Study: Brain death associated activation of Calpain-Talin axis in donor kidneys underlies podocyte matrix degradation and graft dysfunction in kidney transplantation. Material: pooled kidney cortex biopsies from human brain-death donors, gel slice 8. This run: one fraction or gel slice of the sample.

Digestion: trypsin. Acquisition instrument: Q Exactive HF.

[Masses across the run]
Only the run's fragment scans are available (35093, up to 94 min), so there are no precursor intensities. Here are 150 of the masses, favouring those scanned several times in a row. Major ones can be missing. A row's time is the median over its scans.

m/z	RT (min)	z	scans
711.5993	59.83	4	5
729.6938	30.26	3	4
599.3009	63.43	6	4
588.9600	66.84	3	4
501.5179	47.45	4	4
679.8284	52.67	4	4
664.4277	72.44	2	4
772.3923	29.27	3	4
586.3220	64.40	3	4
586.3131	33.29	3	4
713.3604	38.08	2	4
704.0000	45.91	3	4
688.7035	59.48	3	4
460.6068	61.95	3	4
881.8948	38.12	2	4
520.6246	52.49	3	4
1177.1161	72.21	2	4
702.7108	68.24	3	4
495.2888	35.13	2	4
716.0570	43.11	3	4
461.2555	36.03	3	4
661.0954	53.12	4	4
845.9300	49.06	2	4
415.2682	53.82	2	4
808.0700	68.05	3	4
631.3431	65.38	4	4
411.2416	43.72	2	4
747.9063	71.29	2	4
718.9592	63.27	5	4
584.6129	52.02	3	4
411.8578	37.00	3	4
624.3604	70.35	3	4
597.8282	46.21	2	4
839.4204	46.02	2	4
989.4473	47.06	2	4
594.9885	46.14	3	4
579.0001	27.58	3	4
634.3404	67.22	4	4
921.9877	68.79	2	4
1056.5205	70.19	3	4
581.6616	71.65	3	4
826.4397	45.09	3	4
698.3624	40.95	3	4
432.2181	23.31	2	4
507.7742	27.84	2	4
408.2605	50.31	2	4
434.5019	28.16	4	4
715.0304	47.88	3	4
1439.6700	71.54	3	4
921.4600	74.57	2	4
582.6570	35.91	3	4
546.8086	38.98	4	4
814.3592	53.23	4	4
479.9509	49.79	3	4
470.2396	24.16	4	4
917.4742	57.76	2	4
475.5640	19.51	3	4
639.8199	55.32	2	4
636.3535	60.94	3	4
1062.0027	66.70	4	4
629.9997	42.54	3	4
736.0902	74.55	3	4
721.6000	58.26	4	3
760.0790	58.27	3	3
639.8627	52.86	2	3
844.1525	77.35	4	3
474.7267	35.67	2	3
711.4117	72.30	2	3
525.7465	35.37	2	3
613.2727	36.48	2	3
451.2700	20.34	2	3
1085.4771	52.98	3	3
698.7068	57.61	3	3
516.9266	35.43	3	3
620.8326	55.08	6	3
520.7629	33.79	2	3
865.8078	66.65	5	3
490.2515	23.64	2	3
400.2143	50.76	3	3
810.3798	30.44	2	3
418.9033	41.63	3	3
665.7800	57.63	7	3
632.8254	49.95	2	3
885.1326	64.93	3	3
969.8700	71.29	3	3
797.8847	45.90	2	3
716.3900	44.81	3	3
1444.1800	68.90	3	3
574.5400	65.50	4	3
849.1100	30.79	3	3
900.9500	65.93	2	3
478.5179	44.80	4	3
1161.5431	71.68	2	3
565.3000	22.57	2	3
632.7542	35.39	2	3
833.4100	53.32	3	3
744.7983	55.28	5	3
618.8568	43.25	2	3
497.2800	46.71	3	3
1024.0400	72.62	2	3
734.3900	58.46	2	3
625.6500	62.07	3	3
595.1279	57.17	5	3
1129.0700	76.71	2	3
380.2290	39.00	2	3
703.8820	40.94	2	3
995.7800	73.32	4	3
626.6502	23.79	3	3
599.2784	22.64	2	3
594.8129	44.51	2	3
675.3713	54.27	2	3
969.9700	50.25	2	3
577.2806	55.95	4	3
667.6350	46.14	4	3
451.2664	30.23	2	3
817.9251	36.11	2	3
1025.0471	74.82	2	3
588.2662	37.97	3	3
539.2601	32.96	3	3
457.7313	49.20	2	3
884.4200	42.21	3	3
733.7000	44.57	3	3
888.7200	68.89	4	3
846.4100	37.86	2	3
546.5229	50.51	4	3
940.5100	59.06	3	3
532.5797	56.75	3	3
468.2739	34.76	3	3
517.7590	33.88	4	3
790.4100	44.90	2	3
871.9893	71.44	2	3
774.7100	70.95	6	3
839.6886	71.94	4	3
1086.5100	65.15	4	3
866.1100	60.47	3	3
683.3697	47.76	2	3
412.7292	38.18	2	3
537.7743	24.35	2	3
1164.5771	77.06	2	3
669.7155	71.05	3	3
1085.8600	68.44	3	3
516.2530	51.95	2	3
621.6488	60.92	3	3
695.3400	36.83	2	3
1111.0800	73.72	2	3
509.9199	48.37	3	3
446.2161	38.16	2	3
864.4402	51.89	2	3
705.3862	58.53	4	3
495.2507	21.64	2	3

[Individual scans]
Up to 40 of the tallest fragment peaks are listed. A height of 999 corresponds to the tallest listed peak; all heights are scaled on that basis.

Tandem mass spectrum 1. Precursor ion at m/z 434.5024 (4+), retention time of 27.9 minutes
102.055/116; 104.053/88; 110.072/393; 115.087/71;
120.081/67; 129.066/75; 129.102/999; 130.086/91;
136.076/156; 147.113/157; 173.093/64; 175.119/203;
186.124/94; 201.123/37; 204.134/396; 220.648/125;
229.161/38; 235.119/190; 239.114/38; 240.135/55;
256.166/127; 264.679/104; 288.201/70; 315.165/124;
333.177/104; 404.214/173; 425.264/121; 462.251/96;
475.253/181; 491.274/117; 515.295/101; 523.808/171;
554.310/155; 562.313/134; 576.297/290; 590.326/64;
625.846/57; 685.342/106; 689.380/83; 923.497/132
Proposed sequence: KKEVAGAKPHITAAEGK [99%]
Protein: MICOS complex subunit MIC60 (IMMT, Q16891)
Labelled peaks: 147.11 y1, 204.13 y2, 333.18 y3, 404.21 y4, 475.25 y5, 576.30 y6, 689.38 y7, 923.50 y9, 462.25 y9^2+, 590.33 y12^2+, 625.85 y13^2+, 129.10 b2^2+, 523.81 b10^2+, 130.09 y1-NH3, 186.12 y2-H2O, 315.17 y3-H2O, 515.30 b10-NH3^2+, 129.07 int AG, 173.09 int TA, 235.12 int PH, 102.06 E immonium, 110.07 H immonium

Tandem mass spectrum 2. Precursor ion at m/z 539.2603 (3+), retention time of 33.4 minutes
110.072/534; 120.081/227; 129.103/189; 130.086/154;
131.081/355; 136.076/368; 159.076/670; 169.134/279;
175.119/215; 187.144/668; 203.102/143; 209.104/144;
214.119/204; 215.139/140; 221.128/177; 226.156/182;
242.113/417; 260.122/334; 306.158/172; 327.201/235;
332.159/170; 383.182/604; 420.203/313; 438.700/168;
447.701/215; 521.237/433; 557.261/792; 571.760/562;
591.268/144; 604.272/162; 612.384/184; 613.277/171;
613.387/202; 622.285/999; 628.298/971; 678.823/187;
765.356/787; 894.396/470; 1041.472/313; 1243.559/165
Proposed sequence: TGTITTFEHAHNMR [99%]
Protein: Elongation factor 2 (EEF2, P13639)
Labelled peaks: 175.12 y1, 306.16 y2, 420.20 y3, 557.26 y4, 628.30 y5, 765.36 y6, 383.18 y6^2+, 894.40 y7, 447.70 y7^2+, 1041.47 y8, 521.24 y8^2+, 571.76 y9^2+, 1243.56 y10, 622.29 y10^2+, 678.82 y11^2+, 159.08 b2, 260.12 b3, 438.70 y7-H2O^2+, 613.28 y10-H2O^2+, 242.11 b3-H2O, 131.08 a2, 187.14 int TI-CO, 203.10 int TT, 209.10 int HA, 215.14 int TI, 110.07 H immonium, 120.08 F immonium

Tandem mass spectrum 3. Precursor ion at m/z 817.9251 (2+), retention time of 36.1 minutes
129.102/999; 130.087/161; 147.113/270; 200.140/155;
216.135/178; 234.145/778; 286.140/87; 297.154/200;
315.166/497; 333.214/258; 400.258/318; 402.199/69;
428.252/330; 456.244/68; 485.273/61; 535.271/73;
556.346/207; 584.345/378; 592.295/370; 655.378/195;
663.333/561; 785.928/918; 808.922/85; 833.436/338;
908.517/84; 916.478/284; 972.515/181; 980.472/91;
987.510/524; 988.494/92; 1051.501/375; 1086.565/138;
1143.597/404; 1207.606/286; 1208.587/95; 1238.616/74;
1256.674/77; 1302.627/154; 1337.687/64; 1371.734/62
Proposed sequence: KADIGVAM[Oxidation]GIAGSDVSK [99%]
Protein: Sodium/potassium-transporting ATPase subunit alpha-1 (ATP1A1, P05023) (or a close relative)
Labelled peaks: 147.11 y1, 234.15 y2, 333.21 y3, 535.27 y5, 592.30 y6, 663.33 y7, 833.44 y9, 980.47 y10, 1051.50 y11, 1207.61 y13, 200.14 b2, 315.17 b3, 428.25 b4, 485.27 b5, 584.35 b6, 655.38 b7, 972.52 b10, 1302.63 b14, 129.10 y1-H2O, 130.09 y1-NH3, 216.14 y2-H2O, 916.48 y10-CH4SO, 987.51 y11-CH4SO, 1143.60 y13-CH4SO, 297.15 b3-H2O, 908.52 b10-CH4SO, 400.26 a4, 556.35 a6, 785.93 p-CH4SO^2+, 808.92 p-H2O^2+, 286.14 int DIG

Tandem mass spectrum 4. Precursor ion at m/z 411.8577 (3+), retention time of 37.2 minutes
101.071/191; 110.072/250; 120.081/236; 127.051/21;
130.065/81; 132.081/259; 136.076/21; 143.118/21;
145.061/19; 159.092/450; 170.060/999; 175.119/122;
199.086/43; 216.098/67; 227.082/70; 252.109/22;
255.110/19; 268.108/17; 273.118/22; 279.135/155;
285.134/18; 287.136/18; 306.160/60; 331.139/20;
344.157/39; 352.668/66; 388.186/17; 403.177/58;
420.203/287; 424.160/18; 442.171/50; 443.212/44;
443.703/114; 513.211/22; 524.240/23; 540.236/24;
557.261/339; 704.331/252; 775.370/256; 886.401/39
Proposed sequence: WGSQAFHNMR [99%]
Protein: Cytoplasmic aconitate hydratase (ACO1, P21399)
Labelled peaks: 175.12 y1, 306.16 y2, 420.20 y3, 557.26 y4, 279.14 y4^2+, 704.33 y5, 352.67 y5^2+, 775.37 y6, 388.19 y6^2+, 524.24 y9^2+, 331.14 b3, 403.18 y3-NH3, 540.24 y4-NH3, 344.16 y5-NH3^2+, 886.40 y7-NH3, 443.70 y7-NH3^2+, 442.17 b4-NH3, 513.21 b5-NH3, 127.05 int GS-H2O, 145.06 int GS, 216.10 int SQ, 252.11 int HN, 255.11 int GSQ-H2O, 273.12 int GSQ, 285.13 int FH, 287.14 int SQA, 101.07 Q immonium, 110.07 H immonium, 120.08 F immonium, 159.09 W immonium

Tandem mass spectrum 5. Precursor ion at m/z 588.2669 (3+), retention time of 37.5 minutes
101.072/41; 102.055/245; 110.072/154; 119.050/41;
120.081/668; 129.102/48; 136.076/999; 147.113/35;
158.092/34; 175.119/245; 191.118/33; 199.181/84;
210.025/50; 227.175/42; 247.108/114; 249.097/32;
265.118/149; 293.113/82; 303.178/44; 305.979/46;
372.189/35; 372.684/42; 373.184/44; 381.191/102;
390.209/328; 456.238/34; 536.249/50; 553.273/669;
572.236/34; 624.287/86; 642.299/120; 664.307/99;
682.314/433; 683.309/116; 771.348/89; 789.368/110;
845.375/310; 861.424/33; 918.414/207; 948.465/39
Proposed sequence: FAQHGTFEYEYSQR [99%]
Protein: Splicing factor, proline- and glutamine-rich (SFPQ, P23246)
Labelled peaks: 175.12 y1, 303.18 y2, 390.21 y3, 553.27 y4, 682.31 y5, 845.38 y6, 642.30 b6, 789.37 b7, 918.41 b8, 158.09 y1-NH3, 373.18 y3-NH3, 536.25 y4-NH3, 664.31 y5-H2O, 624.29 b6-H2O, 191.12 a2, 265.12 int EY-CO, 293.11 int EY, 101.07 Q immonium, 102.06 E immonium, 110.07 H immonium, 120.08 F immonium, 136.08 Y immonium

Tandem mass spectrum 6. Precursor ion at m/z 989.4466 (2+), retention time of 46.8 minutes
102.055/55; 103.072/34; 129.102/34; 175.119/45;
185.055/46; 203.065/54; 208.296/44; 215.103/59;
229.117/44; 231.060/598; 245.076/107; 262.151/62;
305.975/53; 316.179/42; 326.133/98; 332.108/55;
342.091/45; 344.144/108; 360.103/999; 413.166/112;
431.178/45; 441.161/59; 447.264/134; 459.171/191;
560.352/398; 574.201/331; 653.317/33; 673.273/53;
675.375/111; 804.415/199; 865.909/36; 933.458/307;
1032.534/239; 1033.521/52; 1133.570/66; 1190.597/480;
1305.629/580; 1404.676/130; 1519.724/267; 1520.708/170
Proposed sequence: DDEVDVDGTVEEDLGKSR [99%]
Protein: Endoplasmin (HSP90B1, P14625)
Labelled peaks: 175.12 y1, 262.15 y2, 447.26 y4, 560.35 y5, 675.38 y6, 804.42 y7, 933.46 y8, 1032.53 y9, 1133.57 y10, 1190.60 y11, 1305.63 y12, 653.32 y12^2+, 1404.68 y13, 1519.72 y14, 231.06 b2, 360.10 b3, 459.17 b4, 574.20 b5, 673.27 b6, 865.91 y16-NH3^2+, 342.09 b3-H2O, 441.16 b4-H2O, 203.07 a2, 332.11 a3, 431.18 a4, 215.10 int VD, 229.12 int EV, 245.08 int DE, 326.13 int DEV-H2O, 344.14 int DEV, 102.06 E immonium

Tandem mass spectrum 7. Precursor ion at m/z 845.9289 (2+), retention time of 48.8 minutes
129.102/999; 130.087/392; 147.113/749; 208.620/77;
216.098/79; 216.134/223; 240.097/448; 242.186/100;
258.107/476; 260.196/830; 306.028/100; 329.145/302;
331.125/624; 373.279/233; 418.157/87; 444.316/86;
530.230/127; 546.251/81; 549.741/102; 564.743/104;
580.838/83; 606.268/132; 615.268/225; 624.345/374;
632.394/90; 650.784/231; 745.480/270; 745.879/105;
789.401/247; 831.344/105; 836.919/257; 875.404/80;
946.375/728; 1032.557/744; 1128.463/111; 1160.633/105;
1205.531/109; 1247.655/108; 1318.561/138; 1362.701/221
Proposed sequence: [Acetyl]-ASGADSKGDDLSTAILK [99%]
Protein: Transitional endoplasmic reticulum ATPase (VCP, P55072)
Labelled peaks: 147.11 y1, 260.20 y2, 373.28 y3, 444.32 y4, 632.39 y6, 745.48 y7, 1032.56 y10, 1160.63 y11, 624.35 y12^2+, 1362.70 y13, 745.88 y15^2+, 789.40 y16^2+, 258.11 b3, 329.15 b4, 831.34 b9, 946.38 b10, 530.23 b11^2+, 1318.56 b14, 129.10 y1-H2O, 130.09 y1-NH3, 242.19 y2-H2O, 240.10 b3-H2O, 1128.46 b12-H2O, 564.74 b12-H2O^2+, 615.27 b13-H2O^2+, 650.78 b14-H2O^2+, 836.92 p-H2O^2+, 216.10 int SGA, 216.13 int SK, 331.13 int SGAD

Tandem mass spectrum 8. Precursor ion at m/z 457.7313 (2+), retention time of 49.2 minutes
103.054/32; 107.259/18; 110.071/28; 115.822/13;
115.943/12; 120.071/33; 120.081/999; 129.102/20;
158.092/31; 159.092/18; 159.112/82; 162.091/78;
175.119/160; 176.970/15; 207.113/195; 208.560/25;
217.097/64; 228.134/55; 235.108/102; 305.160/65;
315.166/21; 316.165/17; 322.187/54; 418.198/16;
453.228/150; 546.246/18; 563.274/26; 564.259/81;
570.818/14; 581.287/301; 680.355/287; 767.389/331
Proposed sequence: FSVQMFR [99%]
Protein: Uromodulin (UMOD, P07911)
Labelled peaks: 175.12 y1, 322.19 y2, 453.23 y3, 581.29 y4, 680.36 y5, 767.39 y6, 235.11 b2, 158.09 y1-NH3, 305.16 y2-NH3, 563.27 y4-H2O, 564.26 y4-NH3, 217.10 b2-H2O, 316.17 b3-H2O, 207.11 a2, 228.13 int VQ, 315.17 int SVQ, 120.08 F immonium

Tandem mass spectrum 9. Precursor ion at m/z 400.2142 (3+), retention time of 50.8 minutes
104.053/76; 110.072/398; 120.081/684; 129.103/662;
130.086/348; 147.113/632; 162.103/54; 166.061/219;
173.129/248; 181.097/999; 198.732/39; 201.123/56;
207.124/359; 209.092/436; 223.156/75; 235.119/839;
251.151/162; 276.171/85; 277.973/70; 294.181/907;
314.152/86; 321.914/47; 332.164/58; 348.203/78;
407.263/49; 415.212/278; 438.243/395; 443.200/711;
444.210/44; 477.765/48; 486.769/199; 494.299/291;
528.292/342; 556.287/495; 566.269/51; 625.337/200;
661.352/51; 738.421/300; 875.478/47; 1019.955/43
Proposed sequence: EPPHLMSIFK [99%]
Protein: Villin-1 (VIL1, P09327)
Labelled peaks: 147.11 y1, 294.18 y2, 407.26 y3, 494.30 y4, 625.34 y5, 738.42 y6, 875.48 y7, 438.24 y7^2+, 486.77 y8^2+, 129.10 y1-H2O, 130.09 y1-NH3, 276.17 y2-H2O, 477.77 y8-H2O^2+, 209.09 b2-H2O, 443.20 b4-H2O, 556.29 b5-H2O, 173.13 int SI-CO, 201.12 int SI, 207.12 int PH-CO, 223.16 int HL-CO, 235.12 int PH, 251.15 int HL, 314.15 int LMS-H2O, 332.16 int LMS, 348.20 int PHL, 104.05 M immonium, 110.07 H immonium, 120.08 F immonium

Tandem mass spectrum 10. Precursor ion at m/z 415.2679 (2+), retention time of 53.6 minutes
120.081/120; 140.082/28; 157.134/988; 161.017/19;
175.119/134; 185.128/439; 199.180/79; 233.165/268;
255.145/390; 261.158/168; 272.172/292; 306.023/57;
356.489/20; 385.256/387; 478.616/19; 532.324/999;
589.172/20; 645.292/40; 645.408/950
Proposed sequence: ALLFIPR [98%]
Protein: Heat shock protein HSP 90-beta (HSP90AB1, P08238) (or a close relative)
Labelled peaks: 175.12 y1, 272.17 y2, 385.26 y3, 532.32 y4, 645.41 y5, 185.13 b2, 255.15 y2-NH3, 157.13 a2, 233.17 int LF-CO, 261.16 int LF, 120.08 F immonium

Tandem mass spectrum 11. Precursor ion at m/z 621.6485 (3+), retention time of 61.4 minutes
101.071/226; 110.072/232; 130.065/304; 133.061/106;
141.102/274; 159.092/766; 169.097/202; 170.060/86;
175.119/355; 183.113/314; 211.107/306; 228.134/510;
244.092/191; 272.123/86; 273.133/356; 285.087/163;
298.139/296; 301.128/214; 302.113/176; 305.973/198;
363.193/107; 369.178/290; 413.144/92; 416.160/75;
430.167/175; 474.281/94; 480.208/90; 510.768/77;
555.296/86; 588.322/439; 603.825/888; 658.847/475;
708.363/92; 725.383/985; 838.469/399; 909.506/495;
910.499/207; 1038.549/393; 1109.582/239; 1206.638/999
Proposed sequence: INWDQPAEAIHNWIR [99%]
Protein: Cytosolic 10-formyltetrahydrofolate dehydrogenase (ALDH1L1, O75891)
Labelled peaks: 175.12 y1, 474.28 y3, 588.32 y4, 725.38 y5, 363.19 y5^2+, 838.47 y6, 909.51 y7, 1038.55 y8, 1109.58 y9, 555.30 y9^2+, 1206.64 y10, 603.83 y10^2+, 228.13 b2, 708.36 y5-NH3, 510.77 y8-H2O^2+, 658.85 y11-H2O^2+, 211.11 b2-NH3, 141.10 int PA-CO, 169.10 int PA, 244.09 int DQ, 272.12 int AEA, 273.13 int NW-CO, 298.14 int PAE, 301.13 int NW, 302.11 int WD, 369.18 int PAEA, 101.07 Q immonium, 110.07 H immonium, 159.09 W immonium

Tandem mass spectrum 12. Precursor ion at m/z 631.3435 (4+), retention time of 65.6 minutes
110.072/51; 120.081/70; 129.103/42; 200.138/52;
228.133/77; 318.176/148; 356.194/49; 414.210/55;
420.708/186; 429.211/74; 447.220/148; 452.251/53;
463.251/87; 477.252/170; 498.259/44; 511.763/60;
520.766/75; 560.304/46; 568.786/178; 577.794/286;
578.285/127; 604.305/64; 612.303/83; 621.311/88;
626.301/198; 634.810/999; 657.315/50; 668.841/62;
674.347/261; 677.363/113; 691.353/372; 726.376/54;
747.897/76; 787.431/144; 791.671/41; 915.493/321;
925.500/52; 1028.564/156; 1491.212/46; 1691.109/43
Proposed sequence: FRGHLDNISNNLLIGAINIENGK [99%]
Protein: Aconitate hydratase, mitochondrial (ACO2, Q99798)
Labelled peaks: 318.18 y3, 447.22 y4, 560.30 y5, 674.35 y6, 787.43 y7, 915.49 y9, 1028.56 y10, 498.26 b4, 726.38 b6, 420.71 b7^2+, 477.25 b8^2+, 520.77 b9^2+, 577.79 b10^2+, 634.81 b11^2+, 691.35 b12^2+, 747.90 b13^2+, 129.10 y1-H2O, 429.21 y4-H2O, 657.32 y6-NH3, 511.76 b9-H2O^2+, 568.79 b10-H2O^2+, 626.30 b11-NH3^2+, 200.14 int NI-CO, 228.13 int NI, 356.19 int GAIN, 110.07 H immonium, 120.08 F immonium

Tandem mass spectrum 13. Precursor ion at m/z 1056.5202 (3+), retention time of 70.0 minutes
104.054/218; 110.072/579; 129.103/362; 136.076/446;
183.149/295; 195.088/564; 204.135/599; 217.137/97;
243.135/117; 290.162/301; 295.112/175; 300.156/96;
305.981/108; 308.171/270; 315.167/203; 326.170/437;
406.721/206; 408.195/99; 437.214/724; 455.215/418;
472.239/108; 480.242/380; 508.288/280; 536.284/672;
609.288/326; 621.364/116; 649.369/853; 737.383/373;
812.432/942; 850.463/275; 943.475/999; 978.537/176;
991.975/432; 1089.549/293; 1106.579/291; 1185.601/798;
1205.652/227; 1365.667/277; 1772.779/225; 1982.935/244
Proposed sequence: HGLEVIYMIEPIDEYC[Carbamidomethyl]VQQLKEFEGK [99%]
Protein: Heat shock protein HSP 90-alpha (HSP90AA1, P07900)
Labelled peaks: 204.14 y2, 480.24 y4, 609.29 y5, 737.38 y6, 850.46 y7, 978.54 y8, 1106.58 y9, 1205.65 y10, 1365.67 y11, 1982.94 y16, 991.98 y16^2+, 195.09 b2, 308.17 b3, 437.21 b4, 536.28 b5, 649.37 b6, 812.43 b7, 406.72 b7^2+, 943.48 b8, 472.24 b8^2+, 1185.60 b10, 129.10 y1-H2O, 315.17 y3-H2O, 1089.55 y9-NH3, 290.16 b3-H2O, 508.29 a5, 243.14 int LE, 295.11 int YM, 300.16 int GLE, 326.17 int PID, 408.20 int IYM, 455.22 int EPID, 104.05 M immonium, 110.07 H immonium, 136.08 Y immonium

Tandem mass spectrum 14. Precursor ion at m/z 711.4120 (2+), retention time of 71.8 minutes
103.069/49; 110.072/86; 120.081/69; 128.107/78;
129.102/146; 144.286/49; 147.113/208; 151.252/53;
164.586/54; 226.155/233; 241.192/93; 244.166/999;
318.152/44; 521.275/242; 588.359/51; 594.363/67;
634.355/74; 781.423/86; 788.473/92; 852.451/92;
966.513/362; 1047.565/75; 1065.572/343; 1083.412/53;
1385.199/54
Proposed sequence: [Acetyl]-LLDHLFANVIPK [85%]
Protein: Dimethylglycine dehydrogenase, mitochondrial (DMGDH, Q9UI17)
Labelled peaks: 147.11 y1, 244.17 y2, 788.47 y7, 521.28 b4, 634.36 b5, 781.42 b6, 852.45 b7, 966.51 b8, 1065.57 b9, 129.10 y1-H2O, 226.16 y2-H2O, 1047.57 b9-H2O, 128.11 a1, 241.19 a2, 110.07 H immonium, 120.08 F immonium

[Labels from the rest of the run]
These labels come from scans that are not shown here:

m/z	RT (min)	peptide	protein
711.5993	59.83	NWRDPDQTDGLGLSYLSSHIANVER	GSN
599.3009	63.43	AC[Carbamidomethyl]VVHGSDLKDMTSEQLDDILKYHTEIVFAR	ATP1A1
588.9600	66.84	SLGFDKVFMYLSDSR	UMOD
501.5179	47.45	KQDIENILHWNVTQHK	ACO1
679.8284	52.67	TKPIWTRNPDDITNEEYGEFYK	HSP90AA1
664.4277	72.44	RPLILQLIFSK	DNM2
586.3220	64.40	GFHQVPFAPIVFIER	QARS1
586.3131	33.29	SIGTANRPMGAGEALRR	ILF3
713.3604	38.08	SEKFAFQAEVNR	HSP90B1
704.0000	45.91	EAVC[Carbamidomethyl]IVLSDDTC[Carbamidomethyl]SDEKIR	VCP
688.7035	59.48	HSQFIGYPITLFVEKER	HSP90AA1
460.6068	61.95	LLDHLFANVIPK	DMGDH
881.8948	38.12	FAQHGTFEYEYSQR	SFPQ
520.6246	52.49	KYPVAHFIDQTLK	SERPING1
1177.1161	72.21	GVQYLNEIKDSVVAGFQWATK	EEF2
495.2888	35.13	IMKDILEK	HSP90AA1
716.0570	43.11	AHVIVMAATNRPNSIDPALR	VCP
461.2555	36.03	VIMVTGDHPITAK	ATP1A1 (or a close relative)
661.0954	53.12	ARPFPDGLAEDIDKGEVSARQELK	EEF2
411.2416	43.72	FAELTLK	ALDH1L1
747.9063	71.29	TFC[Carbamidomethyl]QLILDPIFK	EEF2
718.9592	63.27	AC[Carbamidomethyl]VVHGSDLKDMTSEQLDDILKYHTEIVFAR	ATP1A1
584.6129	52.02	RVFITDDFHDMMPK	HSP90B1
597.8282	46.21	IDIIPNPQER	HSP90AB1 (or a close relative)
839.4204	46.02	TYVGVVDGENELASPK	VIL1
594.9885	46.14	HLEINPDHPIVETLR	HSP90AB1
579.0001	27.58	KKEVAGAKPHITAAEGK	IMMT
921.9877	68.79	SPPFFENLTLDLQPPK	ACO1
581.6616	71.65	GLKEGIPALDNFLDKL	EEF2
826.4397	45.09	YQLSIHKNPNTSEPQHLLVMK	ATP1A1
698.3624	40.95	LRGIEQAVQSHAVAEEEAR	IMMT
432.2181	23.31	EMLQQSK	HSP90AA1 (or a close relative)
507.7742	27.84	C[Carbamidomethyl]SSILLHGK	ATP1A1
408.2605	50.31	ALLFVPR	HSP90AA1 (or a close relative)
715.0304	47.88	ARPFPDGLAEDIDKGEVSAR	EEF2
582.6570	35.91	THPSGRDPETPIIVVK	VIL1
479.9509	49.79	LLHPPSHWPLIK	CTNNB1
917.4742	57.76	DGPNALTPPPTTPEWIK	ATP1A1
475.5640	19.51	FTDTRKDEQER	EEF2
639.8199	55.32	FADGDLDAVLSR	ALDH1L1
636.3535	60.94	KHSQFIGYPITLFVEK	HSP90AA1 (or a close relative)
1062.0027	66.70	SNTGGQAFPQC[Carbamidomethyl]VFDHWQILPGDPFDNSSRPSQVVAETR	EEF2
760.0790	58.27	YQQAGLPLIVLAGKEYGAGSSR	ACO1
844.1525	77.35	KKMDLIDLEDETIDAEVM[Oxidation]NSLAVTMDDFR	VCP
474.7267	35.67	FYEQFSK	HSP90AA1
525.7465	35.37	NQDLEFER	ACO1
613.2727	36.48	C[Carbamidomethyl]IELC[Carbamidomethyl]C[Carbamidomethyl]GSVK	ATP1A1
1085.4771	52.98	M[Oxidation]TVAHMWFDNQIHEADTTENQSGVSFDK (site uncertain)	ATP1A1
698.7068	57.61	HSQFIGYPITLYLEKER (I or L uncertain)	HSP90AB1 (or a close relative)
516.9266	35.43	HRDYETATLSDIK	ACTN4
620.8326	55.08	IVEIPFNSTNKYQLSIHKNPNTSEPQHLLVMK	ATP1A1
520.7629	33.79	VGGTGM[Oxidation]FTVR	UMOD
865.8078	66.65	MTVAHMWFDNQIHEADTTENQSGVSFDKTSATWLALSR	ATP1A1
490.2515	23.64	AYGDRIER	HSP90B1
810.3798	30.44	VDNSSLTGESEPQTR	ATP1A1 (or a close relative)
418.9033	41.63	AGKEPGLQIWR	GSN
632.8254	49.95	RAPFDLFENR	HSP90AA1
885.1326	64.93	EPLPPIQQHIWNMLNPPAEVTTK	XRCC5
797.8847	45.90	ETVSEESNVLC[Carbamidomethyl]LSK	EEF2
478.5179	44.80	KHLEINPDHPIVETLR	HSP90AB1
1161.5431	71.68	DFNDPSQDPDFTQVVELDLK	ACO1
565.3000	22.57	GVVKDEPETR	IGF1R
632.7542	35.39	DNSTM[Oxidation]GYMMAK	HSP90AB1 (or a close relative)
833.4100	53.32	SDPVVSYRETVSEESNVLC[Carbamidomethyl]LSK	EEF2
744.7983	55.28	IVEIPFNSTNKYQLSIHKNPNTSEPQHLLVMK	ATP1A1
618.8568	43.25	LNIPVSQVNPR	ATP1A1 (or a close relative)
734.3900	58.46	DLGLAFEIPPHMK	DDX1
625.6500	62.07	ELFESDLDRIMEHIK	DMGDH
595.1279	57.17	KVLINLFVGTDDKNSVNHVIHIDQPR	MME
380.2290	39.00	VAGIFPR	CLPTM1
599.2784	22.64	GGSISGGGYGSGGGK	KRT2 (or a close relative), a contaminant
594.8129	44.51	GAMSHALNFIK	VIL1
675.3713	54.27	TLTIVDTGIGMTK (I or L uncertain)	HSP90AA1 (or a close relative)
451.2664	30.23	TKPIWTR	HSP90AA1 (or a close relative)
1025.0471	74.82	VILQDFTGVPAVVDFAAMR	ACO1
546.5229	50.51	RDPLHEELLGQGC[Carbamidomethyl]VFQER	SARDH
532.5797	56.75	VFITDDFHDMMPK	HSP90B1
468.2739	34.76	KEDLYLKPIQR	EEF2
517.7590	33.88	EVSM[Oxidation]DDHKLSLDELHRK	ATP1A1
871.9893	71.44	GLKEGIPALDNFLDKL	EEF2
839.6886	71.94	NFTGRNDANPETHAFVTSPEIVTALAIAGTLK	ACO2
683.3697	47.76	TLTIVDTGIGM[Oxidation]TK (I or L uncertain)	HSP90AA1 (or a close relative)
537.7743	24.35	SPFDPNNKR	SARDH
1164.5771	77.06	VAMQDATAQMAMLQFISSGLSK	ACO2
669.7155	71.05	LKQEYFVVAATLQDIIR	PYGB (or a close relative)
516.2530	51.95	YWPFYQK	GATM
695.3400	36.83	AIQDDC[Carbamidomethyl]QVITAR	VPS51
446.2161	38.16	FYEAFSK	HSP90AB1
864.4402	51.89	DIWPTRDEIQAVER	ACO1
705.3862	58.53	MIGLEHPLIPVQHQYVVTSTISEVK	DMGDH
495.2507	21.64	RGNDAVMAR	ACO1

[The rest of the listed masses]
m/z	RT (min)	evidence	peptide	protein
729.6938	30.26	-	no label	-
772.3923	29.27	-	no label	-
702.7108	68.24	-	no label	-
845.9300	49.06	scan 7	[Acetyl]-ASGADSKGDDLSTAILK	VCP
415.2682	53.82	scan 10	ALLFIPR	HSP90AB1 (or a close relative)
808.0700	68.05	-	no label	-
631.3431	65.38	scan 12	FRGHLDNISNNLLIGAINIENGK	ACO2
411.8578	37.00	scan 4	WGSQAFHNMR	ACO1
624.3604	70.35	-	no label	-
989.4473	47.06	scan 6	DDEVDVDGTVEEDLGKSR	HSP90B1
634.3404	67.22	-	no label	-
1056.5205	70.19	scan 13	HGLEVIYMIEPIDEYC[Carbamidomethyl]VQQLKEFEGK	HSP90AA1
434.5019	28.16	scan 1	KKEVAGAKPHITAAEGK	IMMT
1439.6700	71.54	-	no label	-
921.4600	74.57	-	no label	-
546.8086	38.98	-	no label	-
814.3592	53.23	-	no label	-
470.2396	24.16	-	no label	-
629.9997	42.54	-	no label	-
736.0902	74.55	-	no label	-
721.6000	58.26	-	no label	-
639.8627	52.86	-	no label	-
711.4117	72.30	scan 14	[Acetyl]-LLDHLFANVIPK	DMGDH
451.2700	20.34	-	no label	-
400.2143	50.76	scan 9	EPPHLMSIFK	VIL1
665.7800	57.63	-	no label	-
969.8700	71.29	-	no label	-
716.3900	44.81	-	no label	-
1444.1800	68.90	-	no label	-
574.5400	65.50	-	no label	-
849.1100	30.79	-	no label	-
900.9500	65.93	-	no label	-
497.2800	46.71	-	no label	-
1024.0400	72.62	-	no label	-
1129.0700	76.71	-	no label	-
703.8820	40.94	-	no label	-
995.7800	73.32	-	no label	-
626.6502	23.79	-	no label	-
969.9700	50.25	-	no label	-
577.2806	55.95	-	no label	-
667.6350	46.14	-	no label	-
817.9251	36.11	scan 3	KADIGVAM[Oxidation]GIAGSDVSK	ATP1A1 (or a close relative)
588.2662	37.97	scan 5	FAQHGTFEYEYSQR	SFPQ
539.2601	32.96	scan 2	TGTITTFEHAHNMR	EEF2
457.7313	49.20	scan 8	FSVQMFR	UMOD
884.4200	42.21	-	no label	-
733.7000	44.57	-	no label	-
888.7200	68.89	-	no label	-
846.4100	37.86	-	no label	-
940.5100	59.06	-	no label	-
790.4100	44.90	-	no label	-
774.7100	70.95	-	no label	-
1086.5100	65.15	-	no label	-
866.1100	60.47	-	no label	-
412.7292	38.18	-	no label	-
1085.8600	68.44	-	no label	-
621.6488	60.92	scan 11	INWDQPAEAIHNWIR	ALDH1L1
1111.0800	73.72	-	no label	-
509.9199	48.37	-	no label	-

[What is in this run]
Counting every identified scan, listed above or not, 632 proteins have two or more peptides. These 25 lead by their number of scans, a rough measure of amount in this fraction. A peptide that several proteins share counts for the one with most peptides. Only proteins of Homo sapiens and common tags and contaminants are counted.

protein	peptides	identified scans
Heat shock protein HSP 90-alpha (HSP90AA1, P07900)	82	368
Sodium/potassium-transporting ATPase subunit alpha-1 (ATP1A1, P05023)	88	343
Elongation factor 2 (EEF2, P13639)	74	222
Cytoplasmic aconitate hydratase (ACO1, P21399)	75	191
Transitional endoplasmic reticulum ATPase (VCP, P55072)	85	163
Endoplasmin (HSP90B1, P14625)	59	160
MICOS complex subunit MIC60 (IMMT, Q16891)	70	154
Dimethylglycine dehydrogenase, mitochondrial (DMGDH, Q9UI17)	64	116
Villin-1 (VIL1, P09327)	54	113
Cytosolic 10-formyltetrahydrofolate dehydrogenase (ALDH1L1, O75891)	64	109
Heat shock protein HSP 90-beta (HSP90AB1, P08238)	44	107
Neprilysin (MME, P08473)	52	106
Glycogen phosphorylase, brain form (PYGB, P11216)	63	92
Splicing factor, proline- and glutamine-rich (SFPQ, P23246)	48	87
Aconitate hydratase, mitochondrial (ACO2, Q99798)	45	84
Alpha-actinin-4 (ACTN4, O43707)	56	79
Gelsolin (GSN, P06396)	39	67
Catenin beta-1 (CTNNB1, P35222)	35	63
Catenin delta-1 (CTNND1, O60716)	44	62
Coatomer subunit gamma-1 (COPG1, Q9Y678)	46	61
Sarcosine dehydrogenase, mitochondrial (SARDH, Q9UL12)	39	58
26S proteasome non-ATPase regulatory subunit 2 (PSMD2, Q13200)	41	57
Interleukin enhancer-binding factor 3 (ILF3, Q12906)	37	57
ATP-dependent RNA helicase DHX15 (DHX15, O43143)	39	56
Importin subunit beta-1 (KPNB1, Q14974)	36	56